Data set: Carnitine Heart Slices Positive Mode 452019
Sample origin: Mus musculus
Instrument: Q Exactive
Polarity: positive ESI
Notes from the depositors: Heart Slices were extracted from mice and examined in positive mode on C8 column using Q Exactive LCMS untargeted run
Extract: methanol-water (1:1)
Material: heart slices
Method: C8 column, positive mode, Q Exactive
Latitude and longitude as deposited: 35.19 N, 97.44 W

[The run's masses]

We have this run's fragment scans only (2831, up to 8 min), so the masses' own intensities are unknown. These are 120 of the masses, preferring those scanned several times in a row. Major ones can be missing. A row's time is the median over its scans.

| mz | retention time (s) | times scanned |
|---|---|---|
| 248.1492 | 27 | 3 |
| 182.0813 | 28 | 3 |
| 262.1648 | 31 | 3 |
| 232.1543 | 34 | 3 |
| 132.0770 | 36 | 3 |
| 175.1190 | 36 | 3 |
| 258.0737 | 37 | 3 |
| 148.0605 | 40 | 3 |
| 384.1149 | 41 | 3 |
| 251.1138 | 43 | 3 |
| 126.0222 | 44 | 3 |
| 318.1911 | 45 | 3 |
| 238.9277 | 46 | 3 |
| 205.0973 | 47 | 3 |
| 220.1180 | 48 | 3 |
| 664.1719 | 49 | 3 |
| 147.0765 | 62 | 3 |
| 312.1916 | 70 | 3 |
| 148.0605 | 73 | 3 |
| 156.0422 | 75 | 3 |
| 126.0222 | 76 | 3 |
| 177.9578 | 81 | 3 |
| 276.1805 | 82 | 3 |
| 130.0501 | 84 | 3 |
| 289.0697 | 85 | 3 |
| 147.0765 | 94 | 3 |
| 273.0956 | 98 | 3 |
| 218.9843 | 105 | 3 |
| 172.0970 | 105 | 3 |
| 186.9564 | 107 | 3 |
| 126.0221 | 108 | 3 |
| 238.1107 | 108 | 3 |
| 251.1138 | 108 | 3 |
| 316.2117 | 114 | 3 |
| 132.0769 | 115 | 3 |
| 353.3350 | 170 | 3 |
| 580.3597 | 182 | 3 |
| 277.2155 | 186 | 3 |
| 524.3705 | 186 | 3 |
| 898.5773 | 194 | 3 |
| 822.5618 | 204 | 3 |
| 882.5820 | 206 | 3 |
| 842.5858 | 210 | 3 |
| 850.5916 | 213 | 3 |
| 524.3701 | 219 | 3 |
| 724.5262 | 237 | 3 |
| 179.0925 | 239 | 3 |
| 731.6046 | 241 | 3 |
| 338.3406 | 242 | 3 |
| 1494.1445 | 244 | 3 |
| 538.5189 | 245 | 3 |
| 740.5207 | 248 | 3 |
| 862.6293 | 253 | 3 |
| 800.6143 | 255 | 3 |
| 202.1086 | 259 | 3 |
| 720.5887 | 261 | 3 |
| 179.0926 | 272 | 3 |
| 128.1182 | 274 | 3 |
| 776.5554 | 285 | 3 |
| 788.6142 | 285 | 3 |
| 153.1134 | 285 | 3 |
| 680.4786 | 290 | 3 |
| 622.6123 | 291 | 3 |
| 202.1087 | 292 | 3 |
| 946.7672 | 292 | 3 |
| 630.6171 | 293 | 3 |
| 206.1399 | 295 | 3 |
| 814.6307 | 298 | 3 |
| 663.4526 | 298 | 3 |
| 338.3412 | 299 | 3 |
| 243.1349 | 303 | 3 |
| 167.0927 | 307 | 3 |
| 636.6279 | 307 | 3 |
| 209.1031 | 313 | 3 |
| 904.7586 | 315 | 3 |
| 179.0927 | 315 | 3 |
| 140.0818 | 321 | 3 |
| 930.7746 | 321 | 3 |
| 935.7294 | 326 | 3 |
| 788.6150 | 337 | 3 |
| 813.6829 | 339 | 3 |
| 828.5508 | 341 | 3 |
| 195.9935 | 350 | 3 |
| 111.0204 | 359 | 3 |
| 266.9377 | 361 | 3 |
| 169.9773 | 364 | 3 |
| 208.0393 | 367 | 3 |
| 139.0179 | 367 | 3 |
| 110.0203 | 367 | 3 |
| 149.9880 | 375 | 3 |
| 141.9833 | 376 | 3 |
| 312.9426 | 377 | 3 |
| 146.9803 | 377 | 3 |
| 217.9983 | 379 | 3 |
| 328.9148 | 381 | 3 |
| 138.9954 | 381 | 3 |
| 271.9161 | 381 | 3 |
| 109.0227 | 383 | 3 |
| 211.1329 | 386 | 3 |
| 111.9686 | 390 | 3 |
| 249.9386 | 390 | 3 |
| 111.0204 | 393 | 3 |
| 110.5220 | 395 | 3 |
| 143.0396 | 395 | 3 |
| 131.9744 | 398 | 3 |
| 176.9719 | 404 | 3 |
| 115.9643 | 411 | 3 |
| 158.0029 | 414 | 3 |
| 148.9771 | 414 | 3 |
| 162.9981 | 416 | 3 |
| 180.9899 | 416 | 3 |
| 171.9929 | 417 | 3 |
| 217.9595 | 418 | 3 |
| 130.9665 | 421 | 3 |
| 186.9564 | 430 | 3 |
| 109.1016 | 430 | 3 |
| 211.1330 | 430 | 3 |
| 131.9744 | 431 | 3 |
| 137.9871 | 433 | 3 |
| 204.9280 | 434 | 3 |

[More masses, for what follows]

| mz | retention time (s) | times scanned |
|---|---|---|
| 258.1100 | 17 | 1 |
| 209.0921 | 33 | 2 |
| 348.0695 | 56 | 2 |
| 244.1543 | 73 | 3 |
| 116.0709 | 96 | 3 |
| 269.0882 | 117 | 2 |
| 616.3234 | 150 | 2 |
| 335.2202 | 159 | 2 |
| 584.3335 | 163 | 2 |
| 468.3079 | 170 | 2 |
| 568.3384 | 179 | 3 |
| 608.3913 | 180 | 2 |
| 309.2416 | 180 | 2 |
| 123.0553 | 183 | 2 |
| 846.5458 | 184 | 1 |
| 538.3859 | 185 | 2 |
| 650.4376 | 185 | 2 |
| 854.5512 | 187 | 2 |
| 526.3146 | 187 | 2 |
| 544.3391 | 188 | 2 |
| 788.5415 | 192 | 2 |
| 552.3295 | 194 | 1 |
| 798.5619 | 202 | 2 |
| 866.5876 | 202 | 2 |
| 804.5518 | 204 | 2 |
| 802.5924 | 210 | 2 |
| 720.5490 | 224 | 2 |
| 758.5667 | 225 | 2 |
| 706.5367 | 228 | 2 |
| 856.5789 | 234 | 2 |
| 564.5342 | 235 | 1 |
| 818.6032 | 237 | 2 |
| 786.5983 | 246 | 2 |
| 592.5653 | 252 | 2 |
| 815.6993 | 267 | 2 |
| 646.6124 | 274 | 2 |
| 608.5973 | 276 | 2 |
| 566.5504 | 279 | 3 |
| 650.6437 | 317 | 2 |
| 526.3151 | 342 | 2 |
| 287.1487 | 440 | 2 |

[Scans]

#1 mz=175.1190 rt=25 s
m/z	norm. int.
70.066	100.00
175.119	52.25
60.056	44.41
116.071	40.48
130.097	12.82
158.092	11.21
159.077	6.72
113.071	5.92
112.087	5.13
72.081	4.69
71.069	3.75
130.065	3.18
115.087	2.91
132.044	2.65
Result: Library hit: Arginine; C6H14N4O2; [M+H]+; C(=O)(O)C(N)CCCNC(=N)N. (Carboxylic acids and derivatives).
Annotated peaks:
  70.066 C4H8N+
  72.081 C4H10N+
  112.087 C5H10N3+ loss of CH5NO2
  115.087 C5H11N2O+ loss of CH4N2O
  116.071 C5H10NO2+ (*CCCC(N)C(=O)O)
  130.097 C5H12N3O+ loss of CH3NO
  158.092 C6H12N3O2+ loss of NH3
  175.119 C6H15N4O2+ precursor

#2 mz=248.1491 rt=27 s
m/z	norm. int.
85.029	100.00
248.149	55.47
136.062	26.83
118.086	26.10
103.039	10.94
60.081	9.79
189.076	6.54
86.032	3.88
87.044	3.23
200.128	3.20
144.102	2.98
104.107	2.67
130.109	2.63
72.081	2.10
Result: CAR 4:0;O, C11H21NO5, [M+H]+; acylcarnitine by its class-specific fragments.
Annotated peaks:
  60.081 C3H10N+
  85.029 C4H5O2+
  103.039 C4H7O3+
  118.086 C5H12NO2+
  136.062 C4H10NO4+
  189.076 C8H13O5+ loss of C3H9N
  248.149 C11H22NO5+ precursor

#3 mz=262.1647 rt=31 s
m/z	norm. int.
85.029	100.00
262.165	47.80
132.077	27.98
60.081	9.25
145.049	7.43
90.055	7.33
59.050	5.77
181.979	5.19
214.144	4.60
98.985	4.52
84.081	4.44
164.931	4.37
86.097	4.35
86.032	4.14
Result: Lipid: CAR 5:0;O (C12H23NO5, [M+H]+).
Annotated peaks:
  59.050 C3H7O+
  60.081 C3H10N+
  84.081 C5H10N+
  85.029 C4H5O2+
  86.097 C5H12N+
  90.055 C3H8NO2+
  145.049 C6H9O4+
  214.144 C11H20NO3+ loss of CH4O2
  262.165 C12H24NO5+ precursor

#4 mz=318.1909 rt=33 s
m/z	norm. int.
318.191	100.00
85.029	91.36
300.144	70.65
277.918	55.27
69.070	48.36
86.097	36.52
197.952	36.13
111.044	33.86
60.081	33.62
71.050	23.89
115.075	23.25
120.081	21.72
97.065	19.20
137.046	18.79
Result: acylcarnitine; CAR 8:1;O2; C15H27NO6; [M+H]+.
Annotated peaks:
  60.081 C3H10N+
  69.070 C5H9+
  71.050 C4H7O+
  85.029 C4H5O2+
  86.097 C5H12N+
  97.065 C6H9O+
  111.044 C6H7O2+
  115.075 C6H11O2+
  120.081 C8H10N+
  137.046 C4H9O5+
  318.191 C15H28NO6+ precursor

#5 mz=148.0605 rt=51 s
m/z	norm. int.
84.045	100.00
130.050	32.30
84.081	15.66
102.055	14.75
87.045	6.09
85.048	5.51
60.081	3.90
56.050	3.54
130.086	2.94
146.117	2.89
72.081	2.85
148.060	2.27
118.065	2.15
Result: Neutral formula C5H9NO4 ([M+H]+); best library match glutamic acid, SMILES NC(CCC(=O)O)C(=O)O. Belongs to Organic acids and derivatives / Carboxylic acids and derivatives.
Annotated peaks:
  56.050 C3H6N+ loss of C2H4O4
  84.045 C4H6NO+ loss of CH2O2 + H2O
  102.055 C4H8NO2+ loss of CH2O2
  130.050 C5H8NO3+ loss of H2O
  148.060 C5H10NO4+ precursor

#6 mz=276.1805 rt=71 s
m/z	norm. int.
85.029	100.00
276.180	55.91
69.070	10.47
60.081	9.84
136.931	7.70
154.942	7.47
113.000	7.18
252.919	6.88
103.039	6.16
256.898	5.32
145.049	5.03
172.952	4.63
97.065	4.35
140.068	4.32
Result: Level 3: CAR 6:0;O | C13H25NO5 | [M+H]+.
Annotated peaks:
  60.081 C3H10N+
  69.070 C5H9+
  85.029 C4H5O2+
  97.065 C6H9O+
  103.039 C4H7O3+
  145.049 C6H9O4+
  276.180 C13H26NO5+ precursor

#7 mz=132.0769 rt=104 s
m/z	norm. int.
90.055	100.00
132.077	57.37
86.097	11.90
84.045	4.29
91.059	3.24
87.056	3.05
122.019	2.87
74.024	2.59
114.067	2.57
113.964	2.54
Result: [M+H]+ of C4H9N3O2, probably Creatine, CN(CC(=O)O)C(=N)N. (p = 0.88). Class: Carboxylic acids and derivatives.
Ranked candidates for C4H9N3O2 [M+H]+:
  Creatine, CN(CC(=O)O)C(=N)N: 88%
  something else: 12%
Annotated peaks:
  90.055 C3H8NO2+ loss of CH2N2
  132.077 C4H10N3O2+ precursor

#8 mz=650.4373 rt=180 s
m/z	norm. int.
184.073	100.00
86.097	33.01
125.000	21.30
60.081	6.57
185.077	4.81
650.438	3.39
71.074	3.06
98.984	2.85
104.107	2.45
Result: Likely the lipid PC 25:1;O (C33H65NO9P, [M]+). (p = 0.70).
Annotated peaks:
  60.081 C3H10N+
  86.097 C5H12N+
  125.000 C2H6O4P+
  650.438 C33H65NO9P+ precursor

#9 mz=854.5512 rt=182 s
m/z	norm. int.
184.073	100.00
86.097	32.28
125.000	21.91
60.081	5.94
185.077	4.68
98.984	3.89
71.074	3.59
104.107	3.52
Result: Tentatively the lipid PC 38:6;O3 (C46H80NO11P, [M+H]+). (p = 0.64).
Annotated peaks:
  60.081 C3H10N+
  86.097 C5H12N+
  125.000 C2H6O4P+

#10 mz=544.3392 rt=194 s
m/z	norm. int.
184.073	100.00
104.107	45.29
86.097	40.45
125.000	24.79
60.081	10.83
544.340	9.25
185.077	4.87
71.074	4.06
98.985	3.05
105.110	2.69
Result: Lipid: LPC 20:4 (C28H50NO7P, [M+H]+).
Annotated peaks:
  60.081 C3H10N+
  86.097 C5H12N+
  104.107 C5H14NO+
  125.000 C2H6O4P+
  544.340 C28H51NO7P+ precursor

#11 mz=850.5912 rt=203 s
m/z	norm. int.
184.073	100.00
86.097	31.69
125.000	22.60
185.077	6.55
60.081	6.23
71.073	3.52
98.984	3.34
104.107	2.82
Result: Tentatively the lipid PC 40:6;O (C48H84NO9P, [M+H]+). (p = 0.68).
Annotated peaks:
  60.081 C3H10N+
  86.097 C5H12N+
  125.000 C2H6O4P+

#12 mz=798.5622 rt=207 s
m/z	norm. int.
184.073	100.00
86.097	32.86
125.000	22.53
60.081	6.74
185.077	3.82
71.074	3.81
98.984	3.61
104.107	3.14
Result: [M+H]+ of PC 36:4;O, C44H80NO9P. (p = 0.95).
Annotated peaks:
  60.081 C3H10N+
  86.097 C5H12N+
  125.000 C2H6O4P+

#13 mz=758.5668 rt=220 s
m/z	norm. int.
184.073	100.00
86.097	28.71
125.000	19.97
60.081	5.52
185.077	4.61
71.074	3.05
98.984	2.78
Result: phosphatidylcholine; PC 34:2; C42H80NO8P; [M+H]+.
Annotated peaks:
  60.081 C3H10N+
  86.097 C5H12N+
  125.000 C2H6O4P+

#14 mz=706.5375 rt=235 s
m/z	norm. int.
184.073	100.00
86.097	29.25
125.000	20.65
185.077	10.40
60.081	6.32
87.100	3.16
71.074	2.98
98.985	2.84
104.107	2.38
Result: PC 30:0, C38H76NO8P, [M+H]+; phosphatidylcholine by its class-specific fragments.
Annotated peaks:
  60.081 C3H10N+
  86.097 C5H12N+
  125.000 C2H6O4P+

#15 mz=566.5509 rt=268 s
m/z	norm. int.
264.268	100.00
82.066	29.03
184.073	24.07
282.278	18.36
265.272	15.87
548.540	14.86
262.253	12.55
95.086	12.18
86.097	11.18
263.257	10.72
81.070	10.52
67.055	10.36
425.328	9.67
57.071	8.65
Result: ceramide; Cer 18:1;O2/18:0; C36H71NO3; [M+H]+. Double-bond positions are not determined.
Annotated peaks:
  57.071 C4H9+
  67.055 C5H7+
  81.070 C6H9+
  82.066 C5H8N+
  95.086 C7H11+
  262.253 C18H32N+
  264.268 C18H34N+
  548.540 C36H70NO2+ loss of H2O

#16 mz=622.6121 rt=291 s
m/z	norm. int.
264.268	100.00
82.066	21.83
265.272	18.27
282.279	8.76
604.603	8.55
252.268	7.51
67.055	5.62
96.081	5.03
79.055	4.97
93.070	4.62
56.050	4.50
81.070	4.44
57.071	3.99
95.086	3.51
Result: Level 3: Cer 18:1;O2/22:0 | C40H79NO3 | [M+H]+.
Annotated peaks:
  56.050 C3H6N+
  67.055 C5H7+
  79.055 C6H7+
  81.070 C6H9+
  82.066 C5H8N+
  93.070 C7H9+
  96.081 C6H10N+
  264.268 C18H34N+
  282.279 C18H36NO+
  604.603 C40H78NO2+ loss of H2O

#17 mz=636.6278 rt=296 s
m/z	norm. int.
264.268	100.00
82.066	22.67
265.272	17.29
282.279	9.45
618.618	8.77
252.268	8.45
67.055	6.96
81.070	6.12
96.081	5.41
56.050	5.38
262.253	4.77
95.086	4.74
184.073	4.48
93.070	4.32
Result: Level 3: Cer 18:1;O2/23:0 | C41H81NO3 | [M+H]+.
Annotated peaks:
  56.050 C3H6N+
  67.055 C5H7+
  81.070 C6H9+
  82.066 C5H8N+
  93.070 C7H9+
  95.086 C7H11+
  96.081 C6H10N+
  252.268 C17H34N+
  262.253 C18H32N+
  264.268 C18H34N+
  282.279 C18H36NO+
  618.618 C41H80NO2+ loss of H2O

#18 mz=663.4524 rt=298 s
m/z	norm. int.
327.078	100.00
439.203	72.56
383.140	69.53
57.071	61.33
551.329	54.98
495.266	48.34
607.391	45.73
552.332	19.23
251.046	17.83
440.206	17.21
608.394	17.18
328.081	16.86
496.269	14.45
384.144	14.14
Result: [M+H]+ of C42H63O4P. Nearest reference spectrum Tris(2,4-di-tert-butylphenyl)phosphate, CC(C)(C)c1ccc(OP(=O)(Oc2ccc(C(C)(C)C)cc2C(C)(C)C)Oc2ccc(C(C)(C)C)cc2C(C)(C)C)c(C(C)(C)C)c1; the fit is partial, so an isomer is as likely. (Organic acids and derivatives / Organic phosphoric acids and derivatives).
Annotated peaks:
  327.078 C18H16O4P+
  383.140 C22H24O4P+
  439.203 C26H32O4P+
  495.266 C30H40O4P+
  551.329 C34H48O4P+
  607.391 C38H56O4P+ loss of C4H8

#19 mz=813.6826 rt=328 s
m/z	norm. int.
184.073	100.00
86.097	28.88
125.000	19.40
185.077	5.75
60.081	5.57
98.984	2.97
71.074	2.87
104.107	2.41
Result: [M+H]+ of SM 42:2;O2, C47H93N2O6P (rule-based lipid annotation). Only the total of carbons and double bonds is known.
Annotated peaks:
  60.081 C3H10N+
  86.097 C5H12N+
  125.000 C2H6O4P+

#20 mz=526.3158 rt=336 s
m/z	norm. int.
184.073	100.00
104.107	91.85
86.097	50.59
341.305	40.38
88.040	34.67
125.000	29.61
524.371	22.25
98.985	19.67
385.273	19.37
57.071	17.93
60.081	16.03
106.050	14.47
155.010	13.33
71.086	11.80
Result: Likely the lipid LPS 18:0 (C24H48NO9P, [M+H]+). (p = 0.85).
Annotated peaks:
  57.071 C4H9+
  60.081 C3H10N+
  71.086 C5H11+
  86.097 C5H12N+
  88.040 C3H6NO2+
  98.985 H4O4P+
  104.107 C5H14NO+
  106.050 C3H8NO3+
  125.000 C2H6O4P+
  155.010 C3H8O5P+
  341.305 C21H41O3+
  385.273 C18H42O6P+

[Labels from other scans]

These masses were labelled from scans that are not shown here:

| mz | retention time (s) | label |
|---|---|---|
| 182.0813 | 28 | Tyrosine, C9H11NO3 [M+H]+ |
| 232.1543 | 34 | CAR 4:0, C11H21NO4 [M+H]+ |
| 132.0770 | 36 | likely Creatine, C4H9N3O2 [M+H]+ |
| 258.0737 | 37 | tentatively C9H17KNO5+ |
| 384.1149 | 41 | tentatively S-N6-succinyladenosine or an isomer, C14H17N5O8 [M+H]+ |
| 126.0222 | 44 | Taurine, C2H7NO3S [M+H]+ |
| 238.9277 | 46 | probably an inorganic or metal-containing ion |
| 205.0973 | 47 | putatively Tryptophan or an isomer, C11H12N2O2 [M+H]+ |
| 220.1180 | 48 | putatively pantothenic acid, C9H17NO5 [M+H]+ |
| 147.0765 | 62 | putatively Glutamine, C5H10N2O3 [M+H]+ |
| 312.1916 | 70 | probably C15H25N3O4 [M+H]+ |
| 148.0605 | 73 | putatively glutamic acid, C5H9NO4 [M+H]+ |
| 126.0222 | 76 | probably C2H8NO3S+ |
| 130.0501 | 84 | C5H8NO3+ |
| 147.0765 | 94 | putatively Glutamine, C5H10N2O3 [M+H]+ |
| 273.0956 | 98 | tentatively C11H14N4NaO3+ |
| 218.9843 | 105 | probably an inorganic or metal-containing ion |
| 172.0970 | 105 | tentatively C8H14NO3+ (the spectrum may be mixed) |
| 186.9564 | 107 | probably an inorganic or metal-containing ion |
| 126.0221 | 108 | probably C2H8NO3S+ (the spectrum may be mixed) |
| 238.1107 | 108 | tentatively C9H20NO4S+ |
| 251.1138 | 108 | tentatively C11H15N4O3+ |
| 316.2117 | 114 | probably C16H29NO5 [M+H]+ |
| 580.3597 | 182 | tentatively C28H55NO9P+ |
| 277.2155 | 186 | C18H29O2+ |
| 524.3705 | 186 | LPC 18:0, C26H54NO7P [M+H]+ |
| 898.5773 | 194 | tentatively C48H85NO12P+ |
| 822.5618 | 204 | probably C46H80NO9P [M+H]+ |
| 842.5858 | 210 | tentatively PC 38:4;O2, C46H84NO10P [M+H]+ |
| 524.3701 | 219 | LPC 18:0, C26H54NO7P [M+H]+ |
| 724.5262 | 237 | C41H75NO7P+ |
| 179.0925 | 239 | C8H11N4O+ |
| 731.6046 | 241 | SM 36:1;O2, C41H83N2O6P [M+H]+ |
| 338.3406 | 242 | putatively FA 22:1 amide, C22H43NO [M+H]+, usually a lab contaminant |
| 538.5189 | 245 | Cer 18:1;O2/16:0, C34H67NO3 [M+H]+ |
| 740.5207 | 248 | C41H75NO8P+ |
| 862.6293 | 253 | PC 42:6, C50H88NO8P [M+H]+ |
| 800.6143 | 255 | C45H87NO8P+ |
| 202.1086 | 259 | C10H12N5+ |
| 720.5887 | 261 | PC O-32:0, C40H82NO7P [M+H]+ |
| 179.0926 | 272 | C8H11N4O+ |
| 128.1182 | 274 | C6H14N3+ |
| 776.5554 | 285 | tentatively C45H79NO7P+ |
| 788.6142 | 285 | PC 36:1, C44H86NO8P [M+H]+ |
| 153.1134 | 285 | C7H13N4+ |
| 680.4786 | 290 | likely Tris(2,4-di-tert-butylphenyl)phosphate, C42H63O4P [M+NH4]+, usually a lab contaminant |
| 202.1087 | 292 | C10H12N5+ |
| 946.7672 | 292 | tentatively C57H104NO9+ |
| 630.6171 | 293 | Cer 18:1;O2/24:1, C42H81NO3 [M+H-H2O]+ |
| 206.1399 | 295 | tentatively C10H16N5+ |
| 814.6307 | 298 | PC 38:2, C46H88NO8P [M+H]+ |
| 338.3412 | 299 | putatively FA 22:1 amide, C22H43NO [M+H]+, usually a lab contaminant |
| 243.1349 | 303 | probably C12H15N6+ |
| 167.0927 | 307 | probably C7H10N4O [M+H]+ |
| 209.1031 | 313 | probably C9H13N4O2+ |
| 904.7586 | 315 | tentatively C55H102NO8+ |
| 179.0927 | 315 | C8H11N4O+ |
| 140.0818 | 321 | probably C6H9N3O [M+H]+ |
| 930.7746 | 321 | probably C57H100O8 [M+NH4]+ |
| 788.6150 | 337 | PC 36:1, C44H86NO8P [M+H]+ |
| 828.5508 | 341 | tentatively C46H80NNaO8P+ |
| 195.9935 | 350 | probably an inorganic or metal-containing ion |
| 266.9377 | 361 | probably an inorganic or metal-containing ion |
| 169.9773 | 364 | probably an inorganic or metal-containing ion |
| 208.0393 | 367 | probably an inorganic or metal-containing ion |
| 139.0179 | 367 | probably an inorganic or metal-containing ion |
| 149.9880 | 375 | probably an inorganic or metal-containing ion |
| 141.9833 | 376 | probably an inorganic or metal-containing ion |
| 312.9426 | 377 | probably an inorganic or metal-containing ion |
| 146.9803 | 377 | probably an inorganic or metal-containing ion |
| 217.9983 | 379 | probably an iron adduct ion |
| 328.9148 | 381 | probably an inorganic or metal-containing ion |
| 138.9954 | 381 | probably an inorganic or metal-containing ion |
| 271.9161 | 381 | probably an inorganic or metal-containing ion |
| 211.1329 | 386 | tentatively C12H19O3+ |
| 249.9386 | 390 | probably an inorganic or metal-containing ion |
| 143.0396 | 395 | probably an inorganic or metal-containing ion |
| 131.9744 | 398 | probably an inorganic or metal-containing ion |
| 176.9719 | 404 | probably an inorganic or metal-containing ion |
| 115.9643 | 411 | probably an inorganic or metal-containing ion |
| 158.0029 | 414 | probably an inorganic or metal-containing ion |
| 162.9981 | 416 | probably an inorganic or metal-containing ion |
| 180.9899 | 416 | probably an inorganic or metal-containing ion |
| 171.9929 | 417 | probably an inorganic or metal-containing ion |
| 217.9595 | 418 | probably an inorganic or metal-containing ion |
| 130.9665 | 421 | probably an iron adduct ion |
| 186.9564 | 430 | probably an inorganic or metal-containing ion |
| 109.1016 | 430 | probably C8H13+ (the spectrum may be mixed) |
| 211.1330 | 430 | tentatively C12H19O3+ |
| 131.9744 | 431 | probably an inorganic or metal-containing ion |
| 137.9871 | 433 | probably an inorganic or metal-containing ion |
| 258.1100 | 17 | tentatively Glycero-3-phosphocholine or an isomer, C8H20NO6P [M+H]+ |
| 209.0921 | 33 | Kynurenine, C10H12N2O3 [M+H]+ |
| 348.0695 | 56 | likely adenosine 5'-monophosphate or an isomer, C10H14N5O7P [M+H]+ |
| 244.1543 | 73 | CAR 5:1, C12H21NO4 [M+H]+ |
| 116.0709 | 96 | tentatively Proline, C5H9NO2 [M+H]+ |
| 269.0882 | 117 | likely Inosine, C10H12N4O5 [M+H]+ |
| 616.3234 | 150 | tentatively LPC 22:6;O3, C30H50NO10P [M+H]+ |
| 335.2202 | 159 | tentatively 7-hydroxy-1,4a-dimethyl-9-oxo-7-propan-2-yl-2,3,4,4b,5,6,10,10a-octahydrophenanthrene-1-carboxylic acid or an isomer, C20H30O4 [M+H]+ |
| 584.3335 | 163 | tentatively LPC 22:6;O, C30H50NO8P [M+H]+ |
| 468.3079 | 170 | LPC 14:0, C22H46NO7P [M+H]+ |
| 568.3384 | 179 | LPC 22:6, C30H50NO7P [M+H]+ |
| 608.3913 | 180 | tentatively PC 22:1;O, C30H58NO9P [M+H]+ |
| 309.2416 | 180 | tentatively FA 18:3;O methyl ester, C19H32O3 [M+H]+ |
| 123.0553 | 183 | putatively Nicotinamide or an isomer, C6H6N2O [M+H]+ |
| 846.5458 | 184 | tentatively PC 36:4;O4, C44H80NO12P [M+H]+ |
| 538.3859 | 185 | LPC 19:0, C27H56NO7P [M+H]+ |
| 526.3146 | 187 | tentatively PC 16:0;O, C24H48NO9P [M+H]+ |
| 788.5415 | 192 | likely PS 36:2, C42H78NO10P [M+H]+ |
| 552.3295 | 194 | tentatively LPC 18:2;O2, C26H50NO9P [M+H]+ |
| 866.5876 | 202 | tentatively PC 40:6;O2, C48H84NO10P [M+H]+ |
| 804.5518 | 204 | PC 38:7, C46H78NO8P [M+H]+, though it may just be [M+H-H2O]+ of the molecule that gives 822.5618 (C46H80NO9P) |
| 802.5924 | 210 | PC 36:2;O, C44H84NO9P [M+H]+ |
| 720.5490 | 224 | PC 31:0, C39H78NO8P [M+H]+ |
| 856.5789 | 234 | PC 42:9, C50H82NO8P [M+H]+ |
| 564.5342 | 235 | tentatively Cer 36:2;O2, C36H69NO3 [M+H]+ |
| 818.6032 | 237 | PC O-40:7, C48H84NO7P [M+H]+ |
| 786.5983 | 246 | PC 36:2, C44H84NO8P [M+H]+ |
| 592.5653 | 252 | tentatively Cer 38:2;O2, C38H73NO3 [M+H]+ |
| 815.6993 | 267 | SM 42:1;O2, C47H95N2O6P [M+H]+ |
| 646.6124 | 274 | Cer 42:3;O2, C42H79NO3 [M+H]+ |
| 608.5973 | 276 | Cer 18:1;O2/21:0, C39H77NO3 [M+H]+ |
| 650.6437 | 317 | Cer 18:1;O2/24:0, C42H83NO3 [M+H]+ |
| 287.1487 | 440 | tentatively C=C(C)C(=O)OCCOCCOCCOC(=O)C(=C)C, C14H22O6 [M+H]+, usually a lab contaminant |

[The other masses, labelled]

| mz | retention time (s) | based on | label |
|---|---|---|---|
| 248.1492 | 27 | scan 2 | CAR 4:0;O, C11H21NO5 [M+H]+ |
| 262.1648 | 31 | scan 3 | CAR 5:0;O, C12H23NO5 [M+H]+ |
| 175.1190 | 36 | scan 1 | putatively Arginine, C6H14N4O2 [M+H]+ |
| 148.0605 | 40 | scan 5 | putatively glutamic acid, C5H9NO4 [M+H]+ |
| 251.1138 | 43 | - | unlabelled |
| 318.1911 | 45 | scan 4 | CAR 8:1;O2, C15H27NO6 [M+H]+ |
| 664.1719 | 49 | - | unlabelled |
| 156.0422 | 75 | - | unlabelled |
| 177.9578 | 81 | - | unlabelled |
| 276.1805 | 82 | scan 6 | CAR 6:0;O, C13H25NO5 [M+H]+ |
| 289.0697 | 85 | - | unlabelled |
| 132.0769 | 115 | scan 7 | likely Creatine, C4H9N3O2 [M+H]+ |
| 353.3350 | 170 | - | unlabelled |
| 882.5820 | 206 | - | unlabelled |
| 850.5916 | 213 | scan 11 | tentatively PC 40:6;O, C48H84NO9P [M+H]+ |
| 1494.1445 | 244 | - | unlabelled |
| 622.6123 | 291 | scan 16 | Cer 18:1;O2/22:0, C40H79NO3 [M+H]+ |
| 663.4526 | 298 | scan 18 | tentatively Tris(2,4-di-tert-butylphenyl)phosphate or an isomer, C42H63O4P [M+H]+, usually a lab contaminant |
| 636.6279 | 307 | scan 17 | Cer 18:1;O2/23:0, C41H81NO3 [M+H]+ |
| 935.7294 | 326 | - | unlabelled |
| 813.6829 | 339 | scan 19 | SM 42:2;O2, C47H93N2O6P [M+H]+ |
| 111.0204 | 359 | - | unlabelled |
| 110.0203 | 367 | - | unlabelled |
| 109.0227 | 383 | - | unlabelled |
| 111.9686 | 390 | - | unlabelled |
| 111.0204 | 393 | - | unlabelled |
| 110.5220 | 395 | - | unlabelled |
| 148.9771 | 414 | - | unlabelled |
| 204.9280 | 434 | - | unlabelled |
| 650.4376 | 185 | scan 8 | likely PC 25:1;O, C33H65NO9P [M]+ |
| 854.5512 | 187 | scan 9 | tentatively PC 38:6;O3, C46H80NO11P [M+H]+ |
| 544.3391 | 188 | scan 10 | LPC 20:4, C28H50NO7P [M+H]+ |
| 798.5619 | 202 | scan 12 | PC 36:4;O, C44H80NO9P [M+H]+ |
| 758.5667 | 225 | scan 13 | PC 34:2, C42H80NO8P [M+H]+ |
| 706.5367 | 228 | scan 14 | PC 30:0, C38H76NO8P [M+H]+ |
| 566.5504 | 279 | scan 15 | Cer 18:1;O2/18:0, C36H71NO3 [M+H]+ |
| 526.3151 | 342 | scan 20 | likely LPS 18:0, C24H48NO9P [M+H]+ |

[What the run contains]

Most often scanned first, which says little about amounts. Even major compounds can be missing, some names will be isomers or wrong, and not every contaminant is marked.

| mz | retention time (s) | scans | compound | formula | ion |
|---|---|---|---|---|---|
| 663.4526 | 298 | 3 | tentatively Tris(2,4-di-tert-butylphenyl)phosphate or an isomer, usually a lab contaminant | C42H63O4P | [M+H]+ |
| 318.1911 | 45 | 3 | CAR 8:1;O2 | C15H27NO6 | [M+H]+ |
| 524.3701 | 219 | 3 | LPC 18:0 | C26H54NO7P | [M+H]+ |
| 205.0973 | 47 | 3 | putatively Tryptophan or an isomer | C11H12N2O2 | [M+H]+ |
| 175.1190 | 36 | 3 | putatively Arginine | C6H14N4O2 | [M+H]+ |
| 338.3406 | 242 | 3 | putatively FA 22:1 amide, usually a lab contaminant | C22H43NO | [M+H]+ |
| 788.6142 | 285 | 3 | PC 36:1 | C44H86NO8P | [M+H]+ |
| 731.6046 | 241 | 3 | SM 36:1;O2 | C41H83N2O6P | [M+H]+ |
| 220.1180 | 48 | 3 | putatively pantothenic acid | C9H17NO5 | [M+H]+ |
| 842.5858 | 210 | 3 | tentatively PC 38:4;O2 | C46H84NO10P | [M+H]+ |
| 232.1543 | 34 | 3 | CAR 4:0 | C11H21NO4 | [M+H]+ |
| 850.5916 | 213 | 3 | tentatively PC 40:6;O | C48H84NO9P | [M+H]+ |
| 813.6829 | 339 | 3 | SM 42:2;O2 | C47H93N2O6P | [M+H]+ |
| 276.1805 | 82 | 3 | CAR 6:0;O | C13H25NO5 | [M+H]+ |
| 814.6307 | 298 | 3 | PC 38:2 | C46H88NO8P | [M+H]+ |
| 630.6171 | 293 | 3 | Cer 18:1;O2/24:1 | C42H81NO3 | [M+H-H2O]+ |
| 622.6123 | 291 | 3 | Cer 18:1;O2/22:0 | C40H79NO3 | [M+H]+ |
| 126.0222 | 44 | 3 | Taurine | C2H7NO3S | [M+H]+ |
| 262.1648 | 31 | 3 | CAR 5:0;O | C12H23NO5 | [M+H]+ |
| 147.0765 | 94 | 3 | putatively Glutamine | C5H10N2O3 | [M+H]+ |
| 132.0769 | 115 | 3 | likely Creatine | C4H9N3O2 | [M+H]+ |
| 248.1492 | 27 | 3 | CAR 4:0;O | C11H21NO5 | [M+H]+ |
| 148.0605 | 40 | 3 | putatively glutamic acid | C5H9NO4 | [M+H]+ |
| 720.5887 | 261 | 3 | PC O-32:0 | C40H82NO7P | [M+H]+ |
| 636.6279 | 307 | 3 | Cer 18:1;O2/23:0 | C41H81NO3 | [M+H]+ |
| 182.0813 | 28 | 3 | Tyrosine | C9H11NO3 | [M+H]+ |
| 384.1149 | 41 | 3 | tentatively S-N6-succinyladenosine or an isomer | C14H17N5O8 | [M+H]+ |
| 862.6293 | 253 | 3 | PC 42:6 | C50H88NO8P | [M+H]+ |
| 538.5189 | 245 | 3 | Cer 18:1;O2/16:0 | C34H67NO3 | [M+H]+ |
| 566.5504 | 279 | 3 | Cer 18:1;O2/18:0 | C36H71NO3 | [M+H]+ |
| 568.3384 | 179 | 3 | LPC 22:6 | C30H50NO7P | [M+H]+ |
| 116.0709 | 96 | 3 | tentatively Proline | C5H9NO2 | [M+H]+ |
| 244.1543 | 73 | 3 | CAR 5:1 | C12H21NO4 | [M+H]+ |
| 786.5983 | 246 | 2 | PC 36:2 | C44H84NO8P | [M+H]+ |
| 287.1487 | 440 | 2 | tentatively C=C(C)C(=O)OCCOCCOCCOC(=O)C(=C)C, usually a lab contaminant | C14H22O6 | [M+H]+ |
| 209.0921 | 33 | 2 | Kynurenine | C10H12N2O3 | [M+H]+ |
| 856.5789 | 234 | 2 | PC 42:9 | C50H82NO8P | [M+H]+ |
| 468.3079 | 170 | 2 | LPC 14:0 | C22H46NO7P | [M+H]+ |
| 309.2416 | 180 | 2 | tentatively FA 18:3;O methyl ester | C19H32O3 | [M+H]+ |
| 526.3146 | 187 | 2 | tentatively PC 16:0;O | C24H48NO9P | [M+H]+ |
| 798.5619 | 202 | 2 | PC 36:4;O | C44H80NO9P | [M+H]+ |
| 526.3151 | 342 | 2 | likely LPS 18:0 | C24H48NO9P | [M+H]+ |
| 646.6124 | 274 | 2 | Cer 42:3;O2 | C42H79NO3 | [M+H]+ |
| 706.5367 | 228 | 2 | PC 30:0 | C38H76NO8P | [M+H]+ |
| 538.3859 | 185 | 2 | LPC 19:0 | C27H56NO7P | [M+H]+ |
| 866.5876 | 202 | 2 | tentatively PC 40:6;O2 | C48H84NO10P | [M+H]+ |
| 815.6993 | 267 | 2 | SM 42:1;O2 | C47H95N2O6P | [M+H]+ |
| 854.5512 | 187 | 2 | tentatively PC 38:6;O3 | C46H80NO11P | [M+H]+ |
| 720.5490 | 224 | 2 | PC 31:0 | C39H78NO8P | [M+H]+ |
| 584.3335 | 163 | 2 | tentatively LPC 22:6;O | C30H50NO8P | [M+H]+ |
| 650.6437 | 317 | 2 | Cer 18:1;O2/24:0 | C42H83NO3 | [M+H]+ |
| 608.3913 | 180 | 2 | tentatively PC 22:1;O | C30H58NO9P | [M+H]+ |
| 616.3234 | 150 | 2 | tentatively LPC 22:6;O3 | C30H50NO10P | [M+H]+ |
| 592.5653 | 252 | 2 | tentatively Cer 38:2;O2 | C38H73NO3 | [M+H]+ |
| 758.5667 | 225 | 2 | PC 34:2 | C42H80NO8P | [M+H]+ |
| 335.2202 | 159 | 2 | tentatively 7-hydroxy-1,4a-dimethyl-9-oxo-7-propan-2-yl-2,3,4,4b,5,6,10,10a-octahydrophenanthrene-1-carboxylic acid or an isomer | C20H30O4 | [M+H]+ |
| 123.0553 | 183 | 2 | putatively Nicotinamide or an isomer | C6H6N2O | [M+H]+ |
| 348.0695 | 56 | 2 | likely adenosine 5'-monophosphate or an isomer | C10H14N5O7P | [M+H]+ |
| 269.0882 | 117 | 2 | likely Inosine | C10H12N4O5 | [M+H]+ |
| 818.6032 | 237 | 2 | PC O-40:7 | C48H84NO7P | [M+H]+ |
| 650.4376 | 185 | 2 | likely PC 25:1;O | C33H65NO9P | [M]+ |
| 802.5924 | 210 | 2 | PC 36:2;O | C44H84NO9P | [M+H]+ |
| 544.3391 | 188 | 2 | LPC 20:4 | C28H50NO7P | [M+H]+ |
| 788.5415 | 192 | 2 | likely PS 36:2 | C42H78NO10P | [M+H]+ |
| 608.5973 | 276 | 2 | Cer 18:1;O2/21:0 | C39H77NO3 | [M+H]+ |
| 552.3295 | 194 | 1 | tentatively LPC 18:2;O2 | C26H50NO9P | [M+H]+ |
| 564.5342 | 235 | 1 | tentatively Cer 36:2;O2 | C36H69NO3 | [M+H]+ |
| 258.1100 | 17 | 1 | tentatively Glycero-3-phosphocholine or an isomer | C8H20NO6P | [M+H]+ |
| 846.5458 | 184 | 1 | tentatively PC 36:4;O4 | C44H80NO12P | [M+H]+ |